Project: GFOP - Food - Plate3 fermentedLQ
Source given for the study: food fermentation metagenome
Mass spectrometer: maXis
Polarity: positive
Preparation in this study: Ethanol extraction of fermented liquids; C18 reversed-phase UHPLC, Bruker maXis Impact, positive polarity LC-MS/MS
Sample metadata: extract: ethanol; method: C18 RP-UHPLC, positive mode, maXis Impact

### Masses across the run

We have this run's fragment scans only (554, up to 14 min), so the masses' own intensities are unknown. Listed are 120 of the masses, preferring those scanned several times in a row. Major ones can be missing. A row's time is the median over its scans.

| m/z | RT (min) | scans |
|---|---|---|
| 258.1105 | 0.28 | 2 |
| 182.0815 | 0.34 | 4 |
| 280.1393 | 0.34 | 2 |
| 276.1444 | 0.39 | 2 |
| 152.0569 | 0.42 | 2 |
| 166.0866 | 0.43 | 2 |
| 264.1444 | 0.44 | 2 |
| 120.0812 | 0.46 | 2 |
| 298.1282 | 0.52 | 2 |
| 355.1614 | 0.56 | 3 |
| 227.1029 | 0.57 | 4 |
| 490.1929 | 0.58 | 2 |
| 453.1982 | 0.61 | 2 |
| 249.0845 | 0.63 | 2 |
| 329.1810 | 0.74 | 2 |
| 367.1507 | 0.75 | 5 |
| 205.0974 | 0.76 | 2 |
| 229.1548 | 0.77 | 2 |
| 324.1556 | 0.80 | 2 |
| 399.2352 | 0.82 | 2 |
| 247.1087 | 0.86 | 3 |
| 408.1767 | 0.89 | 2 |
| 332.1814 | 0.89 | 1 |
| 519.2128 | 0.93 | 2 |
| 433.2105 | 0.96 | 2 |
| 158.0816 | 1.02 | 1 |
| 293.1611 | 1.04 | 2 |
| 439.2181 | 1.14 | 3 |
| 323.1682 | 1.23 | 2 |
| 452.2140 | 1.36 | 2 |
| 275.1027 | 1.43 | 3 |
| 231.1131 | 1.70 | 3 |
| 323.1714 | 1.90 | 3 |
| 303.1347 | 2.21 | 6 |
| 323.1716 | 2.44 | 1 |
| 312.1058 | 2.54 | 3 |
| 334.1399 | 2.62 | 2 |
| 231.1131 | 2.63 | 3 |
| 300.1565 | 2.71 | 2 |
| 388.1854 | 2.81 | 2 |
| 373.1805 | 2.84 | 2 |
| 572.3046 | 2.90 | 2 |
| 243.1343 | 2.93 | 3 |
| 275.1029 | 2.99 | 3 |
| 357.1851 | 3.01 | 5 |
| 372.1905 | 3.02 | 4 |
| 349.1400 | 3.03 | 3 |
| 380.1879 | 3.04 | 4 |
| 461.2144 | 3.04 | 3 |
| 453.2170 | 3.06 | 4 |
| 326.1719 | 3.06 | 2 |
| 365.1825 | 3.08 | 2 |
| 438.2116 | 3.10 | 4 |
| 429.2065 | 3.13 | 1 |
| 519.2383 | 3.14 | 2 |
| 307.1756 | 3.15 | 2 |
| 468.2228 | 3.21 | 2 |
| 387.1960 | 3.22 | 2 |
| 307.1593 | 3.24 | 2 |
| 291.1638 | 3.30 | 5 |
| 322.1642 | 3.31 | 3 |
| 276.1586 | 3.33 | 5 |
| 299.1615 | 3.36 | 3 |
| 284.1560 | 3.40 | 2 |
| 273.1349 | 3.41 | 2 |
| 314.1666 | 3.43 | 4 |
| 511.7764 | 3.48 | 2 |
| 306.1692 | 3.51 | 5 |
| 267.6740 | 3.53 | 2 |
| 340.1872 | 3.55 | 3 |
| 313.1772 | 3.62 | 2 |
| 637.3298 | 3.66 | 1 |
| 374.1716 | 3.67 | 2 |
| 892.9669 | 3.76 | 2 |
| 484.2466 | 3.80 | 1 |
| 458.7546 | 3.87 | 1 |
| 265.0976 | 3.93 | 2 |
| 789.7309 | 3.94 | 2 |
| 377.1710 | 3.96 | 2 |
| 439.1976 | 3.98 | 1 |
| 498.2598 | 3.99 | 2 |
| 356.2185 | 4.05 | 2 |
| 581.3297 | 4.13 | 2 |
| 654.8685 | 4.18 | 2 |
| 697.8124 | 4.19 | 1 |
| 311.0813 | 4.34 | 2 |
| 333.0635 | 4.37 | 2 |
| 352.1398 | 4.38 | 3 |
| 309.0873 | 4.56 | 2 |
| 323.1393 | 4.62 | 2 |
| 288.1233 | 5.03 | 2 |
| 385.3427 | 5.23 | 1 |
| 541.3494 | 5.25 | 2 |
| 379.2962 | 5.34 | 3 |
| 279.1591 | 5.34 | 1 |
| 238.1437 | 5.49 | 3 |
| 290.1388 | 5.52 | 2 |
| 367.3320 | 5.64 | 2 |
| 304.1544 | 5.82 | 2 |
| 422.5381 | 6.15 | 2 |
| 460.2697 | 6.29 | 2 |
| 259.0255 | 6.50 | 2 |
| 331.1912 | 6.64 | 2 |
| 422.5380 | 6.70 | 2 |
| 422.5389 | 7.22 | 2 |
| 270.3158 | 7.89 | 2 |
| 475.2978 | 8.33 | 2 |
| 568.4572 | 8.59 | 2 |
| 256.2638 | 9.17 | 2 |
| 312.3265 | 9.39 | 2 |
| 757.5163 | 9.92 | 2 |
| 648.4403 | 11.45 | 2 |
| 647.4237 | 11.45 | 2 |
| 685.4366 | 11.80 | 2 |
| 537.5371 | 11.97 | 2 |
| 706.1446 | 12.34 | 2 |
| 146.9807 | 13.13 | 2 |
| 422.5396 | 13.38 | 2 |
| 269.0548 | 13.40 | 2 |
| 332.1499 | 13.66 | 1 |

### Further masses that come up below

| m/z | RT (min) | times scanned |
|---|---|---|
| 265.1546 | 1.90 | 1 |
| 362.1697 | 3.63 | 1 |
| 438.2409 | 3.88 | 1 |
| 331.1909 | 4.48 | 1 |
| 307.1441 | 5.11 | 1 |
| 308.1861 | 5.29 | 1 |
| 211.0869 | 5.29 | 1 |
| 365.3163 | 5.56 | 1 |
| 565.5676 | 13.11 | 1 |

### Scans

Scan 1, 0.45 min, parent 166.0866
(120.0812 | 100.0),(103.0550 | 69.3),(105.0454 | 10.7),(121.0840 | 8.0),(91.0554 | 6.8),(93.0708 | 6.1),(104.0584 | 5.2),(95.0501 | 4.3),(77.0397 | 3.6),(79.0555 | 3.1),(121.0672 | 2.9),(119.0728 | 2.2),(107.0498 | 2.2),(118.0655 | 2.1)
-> C9H11NO2, seen as [M+H]+. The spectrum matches Phenylalanine, NC(Cc1ccccc1)C(=O)O (MSI level 2).
Peak assignments:
- 120.0812 = C8H10N+ phenylalanine immonium
- 118.0655 = C8H8N+ (CH4O2 lost)
- 103.0550 = C8H7+ (CH5NO2 lost)
- 95.0501 = C6H7O+ (C3H5NO lost)
- 93.0708 = C7H9+ (C2H3NO2 lost)
- 91.0554 = C7H7+ benzyl/tropylium
- 79.0555 = C6H7+ (C3H5NO2 lost)

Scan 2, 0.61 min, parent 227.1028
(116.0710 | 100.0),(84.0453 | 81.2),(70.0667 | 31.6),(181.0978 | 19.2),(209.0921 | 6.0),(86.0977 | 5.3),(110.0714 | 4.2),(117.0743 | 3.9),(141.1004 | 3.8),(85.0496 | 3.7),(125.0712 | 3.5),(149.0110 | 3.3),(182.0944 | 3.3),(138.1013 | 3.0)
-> C10H14N2O4, seen as [M+H]+. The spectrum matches PyroGlu-Pro, O=C1CCC(C(=O)N2CCCC2C(=O)O)N1 (MSI level 2).
Peak assignments:
- 209.0921 = C10H13N2O3+ (H2O lost)
- 181.0978 = C9H13N2O2+ (CH2O2 lost)
- 116.0710 = C5H10NO2+ (C5H5NO2 lost)
- 86.0977 = C5H12N+ (C5H3NO4 lost)
- 84.0453 = C4H6NO+ (C6H9NO3 lost)

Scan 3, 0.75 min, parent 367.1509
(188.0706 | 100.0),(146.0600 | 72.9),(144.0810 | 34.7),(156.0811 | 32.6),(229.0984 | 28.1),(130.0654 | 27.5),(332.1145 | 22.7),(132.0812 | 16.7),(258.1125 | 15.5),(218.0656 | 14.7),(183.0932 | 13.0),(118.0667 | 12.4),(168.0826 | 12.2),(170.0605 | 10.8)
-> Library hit: 1-beta-D-Glucopyranosyl-L-tryptophan; C17H22N2O7; [M+H]+; c1ccc2c(c1)c(CC(N)C(=O)O)cn2C1OC(CO)C(O)C(O)C1O.
Peak assignments:
- 332.1145 = C17H18NO6+ (H2O + NH3 lost)
- 258.1125 = C15H16NO3+ (C2H7NO4 lost)
- 229.0984 = C13H13N2O2+ (C4H10O5 lost)
- 218.0656 = C8H12NO6+ (C9H11NO lost)
- 188.0706 = C11H10NO2+ (C6H13NO5 lost)
- 183.0932 = C12H11N2+ (C5H12O7 lost)
- 170.0605 = C11H8NO+ (C6H15NO6 lost)
- 156.0811 = C11H10N+
- 146.0600 = C9H8NO+
- 144.0810 = C10H10N+
- 132.0812 = C9H10N+
- 130.0654 = C9H8N+ indolylmethyl (quinolinium)

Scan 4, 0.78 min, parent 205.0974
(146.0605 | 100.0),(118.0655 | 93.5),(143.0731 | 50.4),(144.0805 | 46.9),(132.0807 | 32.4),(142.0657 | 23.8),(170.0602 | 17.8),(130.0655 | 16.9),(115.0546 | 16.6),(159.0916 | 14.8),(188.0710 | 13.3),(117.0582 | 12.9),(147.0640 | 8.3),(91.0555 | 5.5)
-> C11H12N2O2, seen as [M+H]+. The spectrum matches Tryptophan, C(c1c[nH]c2ccccc12)C(N)C(=O)O (MSI level 2).
Peak assignments:
- 188.0710 = C11H10NO2+ (NH3 lost)
- 170.0602 = C11H8NO+ (H2O + NH3 lost)
- 159.0916 = C10H11N2+ tryptophan immonium
- 146.0605 = C9H8NO+ (C2H5NO lost)
- 144.0805 = C10H10N+ (CH3NO2 lost)
- 143.0731 = C10H9N+•
- 142.0657 = C10H8N+ (CH5NO2 lost)
- 132.0807 = C9H10N+ (C2H3NO2 lost)
- 130.0655 = C9H8N+ indolylmethyl (quinolinium)
- 118.0655 = C8H8N+ (C3H5NO2 lost)
- 117.0582 = C8H7N+•
- 115.0546 = C9H7+ (C2H6N2O2 lost)
- 91.0555 = C7H7+ (C4H6N2O2 lost)

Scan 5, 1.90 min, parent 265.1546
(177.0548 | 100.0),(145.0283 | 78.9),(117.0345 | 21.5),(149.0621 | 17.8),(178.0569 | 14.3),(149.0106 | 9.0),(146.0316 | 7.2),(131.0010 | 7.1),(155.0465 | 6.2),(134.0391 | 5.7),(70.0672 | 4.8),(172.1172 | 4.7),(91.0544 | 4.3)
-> Level 3: C14H20N2O3 | [M+H]+ | Feruloylputrescine or isomer | COc1cc(C=CC(=O)NCCCCN)ccc1O. Belongs to Phenylpropanoids and polyketides > Cinnamic acids and derivatives.
Peak assignments:
- 177.0548 = C10H9O3+ (C4H12N2 lost)
- 145.0283 = C9H5O2+
- 117.0345 = C8H5O+ (C6H16N2O2 lost)

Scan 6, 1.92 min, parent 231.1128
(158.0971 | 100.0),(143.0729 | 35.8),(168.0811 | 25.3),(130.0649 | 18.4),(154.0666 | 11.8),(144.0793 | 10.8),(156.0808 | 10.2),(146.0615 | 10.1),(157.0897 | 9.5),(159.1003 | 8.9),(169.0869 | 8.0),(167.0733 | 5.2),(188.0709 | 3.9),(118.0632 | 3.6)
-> Neutral formula C13H14N2O2 ([M+H]+); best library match Tetrahydroharman-3-carboxylic acid, SMILES CC1NC(C(=O)O)Cc2c1[nH]c1ccccc21. Compound class: Alkaloids and derivatives / Harmala alkaloids.
Peak assignments:
- 188.0709 = C11H10NO2+ (C2H5N lost)
- 168.0811 = C12H10N+ (CH5NO2 lost)
- 158.0971 = C11H12N+ (C2H3NO2 lost)
- 156.0808 = C11H10N+ (C2H5NO2 lost)
- 154.0666 = C11H8N+ (C2H7NO2 lost)
- 146.0615 = C9H8NO+ (C4H7NO lost)
- 143.0729 = C10H9N+•
- 130.0649 = C9H8N+ indolylmethyl (quinolinium)

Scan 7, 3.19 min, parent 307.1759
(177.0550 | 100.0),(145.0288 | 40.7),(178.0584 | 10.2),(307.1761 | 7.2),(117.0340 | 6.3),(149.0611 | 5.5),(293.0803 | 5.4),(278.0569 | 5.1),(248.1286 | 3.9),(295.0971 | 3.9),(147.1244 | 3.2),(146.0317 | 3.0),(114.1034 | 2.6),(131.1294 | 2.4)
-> [M+H]+ of C15H22N4O3. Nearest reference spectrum Feruloyl agmatine, COc1cc(C=CC(=O)NCCCCN=C(N)N)ccc1O; the fit is partial, so an isomer is as likely. Belongs to Phenylpropanoids and polyketides / Cinnamic acids and derivatives.
Peak assignments:
- 307.1761 = precursor
- 248.1286 = C14H18NO3+ (CH5N3 lost)
- 177.0550 = C10H9O3+ (C5H14N4 lost)
- 149.0611 = C9H9O2+ (C6H14N4O lost)
- 145.0288 = C9H5O2+ (C6H18N4O lost)
- 131.1294 = C5H15N4+ (C10H8O3 lost)
- 117.0340 = C8H5O+ (C7H18N4O2 lost)
- 114.1034 = C5H12N3+ (C10H11NO3 lost)

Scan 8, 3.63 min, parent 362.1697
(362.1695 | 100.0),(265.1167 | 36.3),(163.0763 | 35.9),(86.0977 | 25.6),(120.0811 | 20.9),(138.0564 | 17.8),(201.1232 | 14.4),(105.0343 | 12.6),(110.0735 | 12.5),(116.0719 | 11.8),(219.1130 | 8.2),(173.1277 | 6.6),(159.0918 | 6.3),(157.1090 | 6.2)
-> Tentatively CCC(C)C(NC(=O)C1CCC(=O)N1)C(=O)N1CCCC1C(=O)O or a related isomer (C16H25N3O5, [M+Na]+). This ion alone may not settle the call. Confidence 0.53.
Peak assignments:
- 362.1695 = precursor
- 265.1167 = C11H18N2NaO4+ (C5H7NO lost)
- 219.1130 = C12H15N2O2+ (C4H10NNaO3 lost)
- 201.1232 = C9H17N2O3+ (C7H8NNaO2 lost)
- 163.0763 = C10H11O2+ (C6H14N3NaO3 lost)
- 159.0918 = C10H11N2+
- 138.0564 = C7H8NO2+
- 120.0811 = C8H10N+
- 116.0719 = C5H10NO2+
- 105.0343 = C7H5O+
- 86.0977 = C5H12N+

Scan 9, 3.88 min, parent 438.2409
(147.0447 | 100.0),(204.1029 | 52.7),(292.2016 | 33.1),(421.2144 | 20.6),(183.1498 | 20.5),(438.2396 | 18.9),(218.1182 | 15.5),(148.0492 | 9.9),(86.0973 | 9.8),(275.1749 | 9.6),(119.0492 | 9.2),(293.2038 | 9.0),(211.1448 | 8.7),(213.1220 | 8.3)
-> Likely Dicoumaroyl Spermidine, O=C(C=Cc1ccc(O)cc1)NCCCCNCCCNC(=O)C=Cc1ccc(O)cc1 (C25H31N3O4, [M+H]+). Confidence 0.74.
Peak assignments:
- 438.2396 = precursor
- 421.2144 = C25H29N2O4+ (NH3 lost)
- 292.2016 = C16H26N3O2+ (C9H6O2 lost)
- 275.1749 = C16H23N2O2+ (C9H9NO2 lost)
- 218.1182 = C13H16NO2+
- 211.1448 = C11H19N2O2+
- 204.1029 = C12H14NO2+
- 183.1498 = C10H19N2O+
- 147.0447 = C9H7O2+ coumaroyl acylium
- 119.0492 = C8H7O+
- 86.0973 = C5H12N+
Ranked candidates for C25H31N3O4 [M+H]+:
- Dicoumaroyl Spermidine, O=C(C=Cc1ccc(O)cc1)NCCCCNCCCNC(=O)C=Cc1ccc(O)cc1: 74%
- O=C1CC(c2ccc(O)cc2)NCCCN(C(=O)C=Cc2ccc(O)cc2)CCCCN1: 7%
- none of these: 19%

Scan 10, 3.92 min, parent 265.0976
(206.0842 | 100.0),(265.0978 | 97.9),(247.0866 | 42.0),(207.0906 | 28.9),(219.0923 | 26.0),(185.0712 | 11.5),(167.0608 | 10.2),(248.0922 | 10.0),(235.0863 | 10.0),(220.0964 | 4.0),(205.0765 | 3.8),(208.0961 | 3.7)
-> Likely Perlolyrine, OCc1ccc(-c2nccc3c2[nH]c2ccccc23)o1 (C16H12N2O2, [M+H]+). Confidence 0.74.
Peak assignments:
- 265.0978 = precursor
- 247.0866 = C16H11N2O+ (H2O lost)
- 235.0863 = C15H11N2O+ (CH2O lost)
- 219.0923 = C15H11N2+ (CH2O2 lost)
- 206.0842 = C14H10N2+•
- 185.0712 = C11H9N2O+ (C5H4O lost)
- 167.0608 = C11H7N2+ (C5H6O2 lost)
Ranked candidates for C16H12N2O2 [M+H]+:
- Perlolyrine, OCc1ccc(-c2nccc3c2[nH]c2ccccc23)o1: 74%
- none of these: 26%

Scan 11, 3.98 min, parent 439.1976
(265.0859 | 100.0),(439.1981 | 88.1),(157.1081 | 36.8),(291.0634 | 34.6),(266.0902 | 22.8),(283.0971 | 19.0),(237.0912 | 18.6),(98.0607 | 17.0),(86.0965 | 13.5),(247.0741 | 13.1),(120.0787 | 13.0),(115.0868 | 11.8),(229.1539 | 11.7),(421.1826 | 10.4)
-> Tentatively NC(N)=NCCCCNC(=O)C1c2cc(C=CC(=O)O)ccc2OC1c1ccc(O)cc1 or a related isomer (C23H26N4O5, [M+H]+). Confidence 0.50.
Peak assignments:
- 439.1981 = precursor
- 291.0634 = C16H9N3O3+•
- 283.0971 = C17H15O4+ (C6H12N4O lost)
- 265.0859 = C17H13O3+ (C6H14N4O2 lost)
- 247.0741 = C15H9N3O+•
- 237.0912 = C16H13O2+
- 157.1081 = C6H13N4O+
- 115.0868 = C5H11N2O+
- 98.0607 = C5H8NO+
- 86.0965 = C5H12N+
Ranked candidates for C23H26N4O5 [M+H]+:
- NC(N)=NCCCCNC(=O)C1c2cc(C=CC(=O)O)ccc2OC1c1ccc(O)cc1: 38%
- NC(N)=NCCCCNC(=O)C=Cc1ccc2c(c1)C(C(=O)O)C(c1ccc(O)cc1)O2: 7%
- N=C(N)NCCCCNC(=O)C1C(=Cc2ccc(O)cc2)C(=O)OC1c1ccc(O)cc1 (in silico): 3%
- none of these: 52%

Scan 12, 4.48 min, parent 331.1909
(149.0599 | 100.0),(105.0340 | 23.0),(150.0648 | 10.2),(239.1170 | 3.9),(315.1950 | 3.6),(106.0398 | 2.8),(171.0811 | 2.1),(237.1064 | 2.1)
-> [M+H]+ of C20H26O4; best candidate, uncertain: Carnosol, CC(C)c1cc2c(c(O)c1O)C13CCCC(C)(C)C1CC2OC3=O. Confidence 0.55.
Peak assignments:
- 149.0599 = C9H9O2+ (C11H18O2 lost)
- 105.0340 = C7H5O+
Ranked candidates for C20H26O4 [M+H]+:
- Carnosol, CC(C)c1cc2c(c(O)c1O)C13CCCC(C)(C)C1CC2OC3=O: 55%
- CC(C)c1cc(O)c2c(c1O)C1CC3C(C)(C)CCCC23C(=O)O1: 13%
- CC(C)C1=CC(=O)C2=C(CCC3C(C)(C(=O)O)CCCC23C)C1=O: 6%
- CC(C)c1c(O)cc2c(c1O)C1CC3C(C)(C)CCCC23C(=O)O1: 5%
- none of these: 21%

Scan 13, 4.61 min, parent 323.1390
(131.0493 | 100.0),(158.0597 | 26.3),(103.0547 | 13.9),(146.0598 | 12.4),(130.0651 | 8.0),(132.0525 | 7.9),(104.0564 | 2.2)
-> [M+H]+ of C19H18N2O3; best candidate, uncertain: O=C(C=Cc1ccccc1)NCCC1(O)C(=O)Nc2ccccc21. Confidence 0.68.
Peak assignments:
- 158.0597 = C10H8NO+ (C9H11NO2 lost)
- 146.0598 = C9H8NO+ (C10H11NO2 lost)
- 131.0493 = C9H7O+ (C10H12N2O2 lost)
- 130.0651 = C9H8N+ (C10H11NO3 lost)
- 103.0547 = C8H7+
Ranked candidates for C19H18N2O3 [M+H]+:
- O=C(C=Cc1ccccc1)NCCC1(O)C(=O)Nc2ccccc21: 68%
- none of these: 32%

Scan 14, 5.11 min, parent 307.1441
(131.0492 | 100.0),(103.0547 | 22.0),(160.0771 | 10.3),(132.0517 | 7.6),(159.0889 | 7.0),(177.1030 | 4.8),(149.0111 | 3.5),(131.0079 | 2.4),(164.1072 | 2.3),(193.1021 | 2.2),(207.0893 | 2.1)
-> [M+H]+ of C19H18N2O2; best candidate, uncertain: N-[2-(5-hydroxy-1H-indol-3-yl)ethyl]-3-phenylprop-2-enamide, O=C(C=Cc1ccccc1)NCCc1c[nH]c2ccc(O)cc12. Confidence 0.61. Likely class: Indoles and derivatives.
Peak assignments:
- 177.1030 = C10H13N2O+ (C9H6O lost)
- 160.0771 = C10H10NO+ (C9H9NO lost)
- 131.0492 = C9H7O+ (C10H12N2O lost)
- 103.0547 = C8H7+
Ranked candidates for C19H18N2O2 [M+H]+:
- N-[2-(5-hydroxy-1H-indol-3-yl)ethyl]-3-phenylprop-2-enamide, O=C(C=Cc1ccccc1)NCCc1c[nH]c2ccc(O)cc12: 61%
- none of these: 39%

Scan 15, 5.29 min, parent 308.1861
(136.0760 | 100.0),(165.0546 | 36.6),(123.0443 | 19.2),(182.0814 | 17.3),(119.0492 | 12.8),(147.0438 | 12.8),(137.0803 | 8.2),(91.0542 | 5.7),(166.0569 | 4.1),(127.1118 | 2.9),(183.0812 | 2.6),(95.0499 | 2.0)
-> [M+H]+, C17H25NO4, CCCCCCCC(=O)NC(Cc1ccc(O)cc1)C(=O)O, Tyr-C8:0 [level 2] Stereochemistry is not determined.
Peak assignments:
- 182.0814 = C9H12NO3+ (C8H14O lost)
- 165.0546 = C9H9O3+ (C8H17NO lost)
- 147.0438 = C9H7O2+ (C8H19NO2 lost)
- 136.0760 = C8H10NO+ tyrosine immonium
- 127.1118 = C8H15O+ (C9H11NO3 lost)
- 123.0443 = C7H7O2+ (C10H19NO2 lost)
- 119.0492 = C8H7O+ (C9H19NO3 lost)
- 95.0499 = C6H7O+
- 91.0542 = C7H7+ benzyl/tropylium

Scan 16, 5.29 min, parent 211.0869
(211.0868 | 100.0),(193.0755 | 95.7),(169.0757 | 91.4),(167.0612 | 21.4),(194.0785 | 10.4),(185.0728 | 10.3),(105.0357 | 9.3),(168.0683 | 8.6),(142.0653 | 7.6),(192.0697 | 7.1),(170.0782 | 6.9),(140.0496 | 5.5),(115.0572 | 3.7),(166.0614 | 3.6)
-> 1-acetyl beta carboline, C13H10N2O, [M+H]+, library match (level 2). SMILES CC(=O)c1nccc2c1[nH]c1ccccc12. Class: Alkaloids and derivatives > Harmala alkaloids.
Peak assignments:
- 211.0868 = precursor
- 193.0755 = C13H9N2+ (H2O lost)
- 169.0757 = C11H9N2+ (C2H2O lost)
- 167.0612 = C11H7N2+ (C2H4O lost)

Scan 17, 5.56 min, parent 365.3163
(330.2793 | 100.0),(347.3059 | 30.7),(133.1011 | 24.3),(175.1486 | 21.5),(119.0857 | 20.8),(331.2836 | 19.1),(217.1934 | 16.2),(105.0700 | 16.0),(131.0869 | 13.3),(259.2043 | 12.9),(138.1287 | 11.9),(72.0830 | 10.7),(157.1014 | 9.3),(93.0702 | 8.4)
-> A weak lead: FA 18:3;O amide of putrescine, C22H40N2O2, [M+H]+. Confidence 0.85.
Peak assignments:
- 347.3059 = C22H39N2O+ (H2O lost)
- 330.2793 = C22H36NO+ (H2O + NH3 lost)
- 175.1486 = C13H19+ (C9H22N2O2 lost)
- 157.1014 = C12H13+
- 138.1287 = C9H16N+
- 133.1011 = C10H13+
- 131.0869 = C10H11+
- 119.0857 = C9H11+
- 105.0700 = C8H9+
- 93.0702 = C7H9+

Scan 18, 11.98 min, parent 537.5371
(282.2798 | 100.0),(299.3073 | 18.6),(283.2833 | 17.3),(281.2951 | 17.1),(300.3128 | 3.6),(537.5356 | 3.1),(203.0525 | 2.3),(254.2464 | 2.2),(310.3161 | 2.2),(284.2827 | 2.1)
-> Tentatively N-[2-(hexadecanoylamino)ethyl]hexadecanamide, CCCCCCCCCCCCCCCC(=O)NCCNC(=O)CCCCCCCCCCCCCCC or a related isomer (C34H68N2O2, [M+H]+). Confidence 0.68. Likely class: Fatty Acyls.
Peak assignments:
- 537.5356 = precursor
- 299.3073 = C18H39N2O+
- 282.2798 = C18H36NO+
- 281.2951 = C18H37N2+

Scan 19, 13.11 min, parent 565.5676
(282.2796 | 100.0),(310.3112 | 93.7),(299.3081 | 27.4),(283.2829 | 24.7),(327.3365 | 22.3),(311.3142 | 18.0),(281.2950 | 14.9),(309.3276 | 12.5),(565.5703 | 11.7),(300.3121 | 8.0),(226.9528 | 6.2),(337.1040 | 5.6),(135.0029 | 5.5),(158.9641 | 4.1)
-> Tentatively N-[2-(hexadecanoylamino)ethyl]octadecanamide, CCCCCCCCCCCCCCCCCC(=O)NCCNC(=O)CCCCCCCCCCCCCCC or a related isomer (C36H72N2O2, [M+H]+). Confidence 0.64.
Peak assignments:
- 565.5703 = precursor
- 327.3365 = C20H43N2O+
- 310.3112 = C20H40NO+
- 309.3276 = C20H41N2+
- 299.3081 = C18H39N2O+
- 282.2796 = C18H36NO+
- 281.2950 = C18H37N2+

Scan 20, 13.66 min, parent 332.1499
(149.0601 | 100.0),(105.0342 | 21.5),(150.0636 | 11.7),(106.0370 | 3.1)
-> [M+NH4]+ of C18H18O5; probably Diethylene glycol dibenzoate, O=C(OCCOCCOC(=O)c1ccccc1)c1ccccc1 or a near isomer. Confidence 0.89. Likely class: Benzene and substituted derivatives.
Peak assignments:
- 149.0601 = C9H9O2+ (C9H13NO3 lost)
- 105.0342 = C7H5O+
Ranked candidates for C18H18O5 [M+NH4]+:
- Diethylene glycol dibenzoate, O=C(OCCOCCOC(=O)c1ccccc1)c1ccccc1: 49%
- none of these: 51%

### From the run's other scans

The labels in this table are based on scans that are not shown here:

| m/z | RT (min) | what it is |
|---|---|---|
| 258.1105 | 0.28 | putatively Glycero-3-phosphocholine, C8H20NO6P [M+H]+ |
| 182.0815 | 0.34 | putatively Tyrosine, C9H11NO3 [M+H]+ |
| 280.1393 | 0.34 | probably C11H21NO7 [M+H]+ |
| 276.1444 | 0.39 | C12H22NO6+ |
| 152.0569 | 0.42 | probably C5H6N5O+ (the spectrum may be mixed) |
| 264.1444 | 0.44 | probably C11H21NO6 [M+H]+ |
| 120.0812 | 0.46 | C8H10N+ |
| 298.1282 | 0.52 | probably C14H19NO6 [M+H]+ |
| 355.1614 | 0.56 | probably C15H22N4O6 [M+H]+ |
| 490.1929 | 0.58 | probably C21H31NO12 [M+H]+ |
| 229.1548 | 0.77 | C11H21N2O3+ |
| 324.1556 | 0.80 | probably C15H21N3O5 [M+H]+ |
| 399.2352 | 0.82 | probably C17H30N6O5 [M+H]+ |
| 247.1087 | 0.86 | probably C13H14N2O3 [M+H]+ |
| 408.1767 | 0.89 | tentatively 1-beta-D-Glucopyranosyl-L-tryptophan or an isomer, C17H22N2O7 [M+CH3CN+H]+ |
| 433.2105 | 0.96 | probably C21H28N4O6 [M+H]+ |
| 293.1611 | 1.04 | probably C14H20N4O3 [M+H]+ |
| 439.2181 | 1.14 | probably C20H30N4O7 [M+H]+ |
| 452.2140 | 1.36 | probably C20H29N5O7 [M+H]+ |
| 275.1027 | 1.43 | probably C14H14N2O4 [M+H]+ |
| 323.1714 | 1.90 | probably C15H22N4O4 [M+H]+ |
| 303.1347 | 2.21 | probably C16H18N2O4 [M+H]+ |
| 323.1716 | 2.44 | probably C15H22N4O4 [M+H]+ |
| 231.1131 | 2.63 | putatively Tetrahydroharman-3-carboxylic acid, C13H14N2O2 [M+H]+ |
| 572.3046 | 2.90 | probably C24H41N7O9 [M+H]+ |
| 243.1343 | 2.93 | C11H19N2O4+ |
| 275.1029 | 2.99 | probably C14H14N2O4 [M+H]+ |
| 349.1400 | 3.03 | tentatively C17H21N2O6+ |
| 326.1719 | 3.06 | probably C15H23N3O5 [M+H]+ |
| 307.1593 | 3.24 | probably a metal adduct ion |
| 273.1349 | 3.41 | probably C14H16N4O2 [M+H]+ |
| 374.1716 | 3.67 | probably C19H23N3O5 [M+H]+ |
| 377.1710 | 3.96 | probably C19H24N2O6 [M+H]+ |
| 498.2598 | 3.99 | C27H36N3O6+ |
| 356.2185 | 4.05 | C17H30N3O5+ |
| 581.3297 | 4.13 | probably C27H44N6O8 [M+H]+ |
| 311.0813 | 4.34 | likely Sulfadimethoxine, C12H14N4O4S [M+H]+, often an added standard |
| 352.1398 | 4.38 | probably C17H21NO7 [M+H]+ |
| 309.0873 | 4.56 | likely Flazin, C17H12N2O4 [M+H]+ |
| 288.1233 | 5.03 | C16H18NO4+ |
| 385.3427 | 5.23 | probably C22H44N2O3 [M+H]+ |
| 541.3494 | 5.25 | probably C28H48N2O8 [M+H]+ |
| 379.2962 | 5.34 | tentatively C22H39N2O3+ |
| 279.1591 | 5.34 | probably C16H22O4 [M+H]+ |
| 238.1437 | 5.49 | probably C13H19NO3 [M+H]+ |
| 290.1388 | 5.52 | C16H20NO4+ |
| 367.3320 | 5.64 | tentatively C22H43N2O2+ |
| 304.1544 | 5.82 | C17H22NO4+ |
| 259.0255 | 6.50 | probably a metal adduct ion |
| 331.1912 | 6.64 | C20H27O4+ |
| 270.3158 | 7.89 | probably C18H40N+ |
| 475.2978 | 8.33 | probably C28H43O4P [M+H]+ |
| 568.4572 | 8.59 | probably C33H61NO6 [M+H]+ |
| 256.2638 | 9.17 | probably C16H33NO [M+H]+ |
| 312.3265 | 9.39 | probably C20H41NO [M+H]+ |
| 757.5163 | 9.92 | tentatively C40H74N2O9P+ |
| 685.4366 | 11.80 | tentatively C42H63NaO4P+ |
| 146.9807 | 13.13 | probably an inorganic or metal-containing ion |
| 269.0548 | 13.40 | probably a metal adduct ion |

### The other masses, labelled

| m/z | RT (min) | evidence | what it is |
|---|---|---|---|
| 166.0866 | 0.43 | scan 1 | putatively Phenylalanine, C9H11NO2 [M+H]+ |
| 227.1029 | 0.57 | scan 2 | putatively PyroGlu-Pro, C10H14N2O4 [M+H]+ |
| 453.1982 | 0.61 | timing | probably [2M+H]+ of the molecule that gives 227.1029 (putatively PyroGlu-Pro) |
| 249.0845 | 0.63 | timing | probably [M+Na]+ of the molecule that gives 227.1029 (putatively PyroGlu-Pro) |
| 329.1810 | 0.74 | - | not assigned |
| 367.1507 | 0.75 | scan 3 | putatively 1-beta-D-Glucopyranosyl-L-tryptophan, C17H22N2O7 [M+H]+ |
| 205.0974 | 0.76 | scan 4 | putatively Tryptophan, C11H12N2O2 [M+H]+ |
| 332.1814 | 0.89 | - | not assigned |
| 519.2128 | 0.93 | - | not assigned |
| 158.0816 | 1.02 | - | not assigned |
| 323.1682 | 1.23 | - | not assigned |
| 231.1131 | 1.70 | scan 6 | putatively Tetrahydroharman-3-carboxylic acid, C13H14N2O2 [M+H]+ |
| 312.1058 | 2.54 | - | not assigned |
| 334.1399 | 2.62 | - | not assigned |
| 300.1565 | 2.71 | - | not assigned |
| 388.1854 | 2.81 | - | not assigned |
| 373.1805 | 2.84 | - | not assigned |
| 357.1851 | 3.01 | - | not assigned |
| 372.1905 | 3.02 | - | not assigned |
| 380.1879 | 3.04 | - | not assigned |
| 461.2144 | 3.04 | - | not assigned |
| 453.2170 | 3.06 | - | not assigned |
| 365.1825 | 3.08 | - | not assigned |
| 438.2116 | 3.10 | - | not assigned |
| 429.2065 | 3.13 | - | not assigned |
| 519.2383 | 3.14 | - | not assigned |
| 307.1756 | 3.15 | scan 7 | tentatively Feruloyl agmatine or an isomer, C15H22N4O3 [M+H]+ |
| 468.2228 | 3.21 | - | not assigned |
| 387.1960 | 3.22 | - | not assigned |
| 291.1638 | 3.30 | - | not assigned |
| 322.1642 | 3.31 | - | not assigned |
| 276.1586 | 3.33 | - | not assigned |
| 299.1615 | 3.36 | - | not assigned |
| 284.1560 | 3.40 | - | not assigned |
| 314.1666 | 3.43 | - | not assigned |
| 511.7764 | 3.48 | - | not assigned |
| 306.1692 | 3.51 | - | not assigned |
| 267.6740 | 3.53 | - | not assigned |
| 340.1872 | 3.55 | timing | probably [M+H]+ of the molecule that gives 362.1697 (tentatively CCC(C)C(NC(=O)C1CCC(=O)N1)C(=O)N1CCCC1C(=O)O or an isomer) |
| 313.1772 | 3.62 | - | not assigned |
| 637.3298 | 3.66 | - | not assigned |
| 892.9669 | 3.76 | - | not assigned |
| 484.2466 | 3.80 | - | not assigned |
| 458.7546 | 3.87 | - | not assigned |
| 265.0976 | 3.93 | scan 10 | likely Perlolyrine, C16H12N2O2 [M+H]+ |
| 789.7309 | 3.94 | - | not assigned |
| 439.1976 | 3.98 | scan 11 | tentatively NC(N)=NCCCCNC(=O)C1c2cc(C=CC(=O)O)ccc2OC1c1ccc(O)cc1 or an isomer, C23H26N4O5 [M+H]+ |
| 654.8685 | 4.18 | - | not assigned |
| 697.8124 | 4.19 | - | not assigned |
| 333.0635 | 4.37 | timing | probably [M+Na]+ of the molecule that gives 311.0813 (likely Sulfadimethoxine), often an added standard |
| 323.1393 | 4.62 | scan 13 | tentatively O=C(C=Cc1ccccc1)NCCC1(O)C(=O)Nc2ccccc21, C19H18N2O3 [M+H]+ |
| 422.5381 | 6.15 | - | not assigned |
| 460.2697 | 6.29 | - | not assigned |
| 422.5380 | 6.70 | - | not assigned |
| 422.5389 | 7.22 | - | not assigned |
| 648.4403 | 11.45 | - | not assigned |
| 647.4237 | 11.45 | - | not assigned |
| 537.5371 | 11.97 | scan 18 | tentatively N-[2-(hexadecanoylamino)ethyl]hexadecanamide or an isomer, C34H68N2O2 [M+H]+, usually a lab contaminant |
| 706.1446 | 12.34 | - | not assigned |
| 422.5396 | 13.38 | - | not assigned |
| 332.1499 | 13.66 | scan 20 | likely Diethylene glycol dibenzoate or an isomer, C18H18O5 [M+NH4]+, usually a lab contaminant |
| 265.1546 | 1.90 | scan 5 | tentatively Feruloylputrescine or an isomer, C14H20N2O3 [M+H]+ |
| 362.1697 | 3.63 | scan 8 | tentatively CCC(C)C(NC(=O)C1CCC(=O)N1)C(=O)N1CCCC1C(=O)O or an isomer, C16H25N3O5 [M+Na]+ |
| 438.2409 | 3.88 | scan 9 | likely Dicoumaroyl Spermidine, C25H31N3O4 [M+H]+ |
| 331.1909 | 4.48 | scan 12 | tentatively Carnosol, C20H26O4 [M+H]+ |
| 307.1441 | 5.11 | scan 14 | tentatively N-[2-(5-hydroxy-1H-indol-3-yl)ethyl]-3-phenylprop-2-enamide, C19H18N2O2 [M+H]+ |
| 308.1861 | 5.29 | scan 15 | putatively Tyr-C8:0, C17H25NO4 [M+H]+ |
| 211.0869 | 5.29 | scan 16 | putatively 1-acetyl beta carboline, C13H10N2O [M+H]+ |
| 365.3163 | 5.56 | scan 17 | tentatively FA 18:3;O amide of putrescine, C22H40N2O2 [M+H]+ |
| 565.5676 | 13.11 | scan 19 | tentatively N-[2-(hexadecanoylamino)ethyl]octadecanamide or an isomer, C36H72N2O2 [M+H]+, usually a lab contaminant |

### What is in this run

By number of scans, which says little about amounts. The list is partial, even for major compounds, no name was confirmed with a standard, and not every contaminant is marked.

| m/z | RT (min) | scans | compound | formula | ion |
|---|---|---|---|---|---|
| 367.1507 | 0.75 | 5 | putatively 1-beta-D-Glucopyranosyl-L-tryptophan | C17H22N2O7 | [M+H]+ |
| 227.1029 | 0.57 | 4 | putatively PyroGlu-Pro | C10H14N2O4 | [M+H]+ |
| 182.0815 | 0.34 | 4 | putatively Tyrosine | C9H11NO3 | [M+H]+ |
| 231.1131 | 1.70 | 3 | putatively Tetrahydroharman-3-carboxylic acid | C13H14N2O2 | [M+H]+ |
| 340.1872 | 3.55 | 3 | tentatively CCC(C)C(NC(=O)C1CCC(=O)N1)C(=O)N1CCCC1C(=O)O or an isomer | C16H25N3O5 | probably [M+H]+ |
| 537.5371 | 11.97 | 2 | tentatively N-[2-(hexadecanoylamino)ethyl]hexadecanamide or an isomer, usually a lab contaminant | C34H68N2O2 | [M+H]+ |
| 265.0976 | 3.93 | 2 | likely Perlolyrine | C16H12N2O2 | [M+H]+ |
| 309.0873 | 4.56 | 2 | likely Flazin | C17H12N2O4 | [M+H]+ |
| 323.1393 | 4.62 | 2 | tentatively O=C(C=Cc1ccccc1)NCCC1(O)C(=O)Nc2ccccc21 | C19H18N2O3 | [M+H]+ |
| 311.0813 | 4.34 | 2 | likely Sulfadimethoxine, often an added standard | C12H14N4O4S | [M+H]+ |
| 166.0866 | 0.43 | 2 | putatively Phenylalanine | C9H11NO2 | [M+H]+ |
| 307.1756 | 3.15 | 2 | tentatively Feruloyl agmatine or an isomer | C15H22N4O3 | [M+H]+ |
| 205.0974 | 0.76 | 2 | putatively Tryptophan | C11H12N2O2 | [M+H]+ |
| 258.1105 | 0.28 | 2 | putatively Glycero-3-phosphocholine | C8H20NO6P | [M+H]+ |
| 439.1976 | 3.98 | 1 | tentatively NC(N)=NCCCCNC(=O)C1c2cc(C=CC(=O)O)ccc2OC1c1ccc(O)cc1 or an isomer | C23H26N4O5 | [M+H]+ |
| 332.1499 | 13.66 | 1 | likely Diethylene glycol dibenzoate or an isomer, usually a lab contaminant | C18H18O5 | [M+NH4]+ |
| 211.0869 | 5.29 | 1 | putatively 1-acetyl beta carboline | C13H10N2O | [M+H]+ |
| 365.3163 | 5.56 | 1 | tentatively FA 18:3;O amide of putrescine | C22H40N2O2 | [M+H]+ |
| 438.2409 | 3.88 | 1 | likely Dicoumaroyl Spermidine | C25H31N3O4 | [M+H]+ |
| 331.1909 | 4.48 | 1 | tentatively Carnosol | C20H26O4 | [M+H]+ |
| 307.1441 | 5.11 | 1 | tentatively N-[2-(5-hydroxy-1H-indol-3-yl)ethyl]-3-phenylprop-2-enamide | C19H18N2O2 | [M+H]+ |
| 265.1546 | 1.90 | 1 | tentatively Feruloylputrescine or an isomer | C14H20N2O3 | [M+H]+ |
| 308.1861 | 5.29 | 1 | putatively Tyr-C8:0 | C17H25NO4 | [M+H]+ |
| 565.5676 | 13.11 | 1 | tentatively N-[2-(hexadecanoylamino)ethyl]octadecanamide or an isomer, usually a lab contaminant | C36H72N2O2 | [M+H]+ |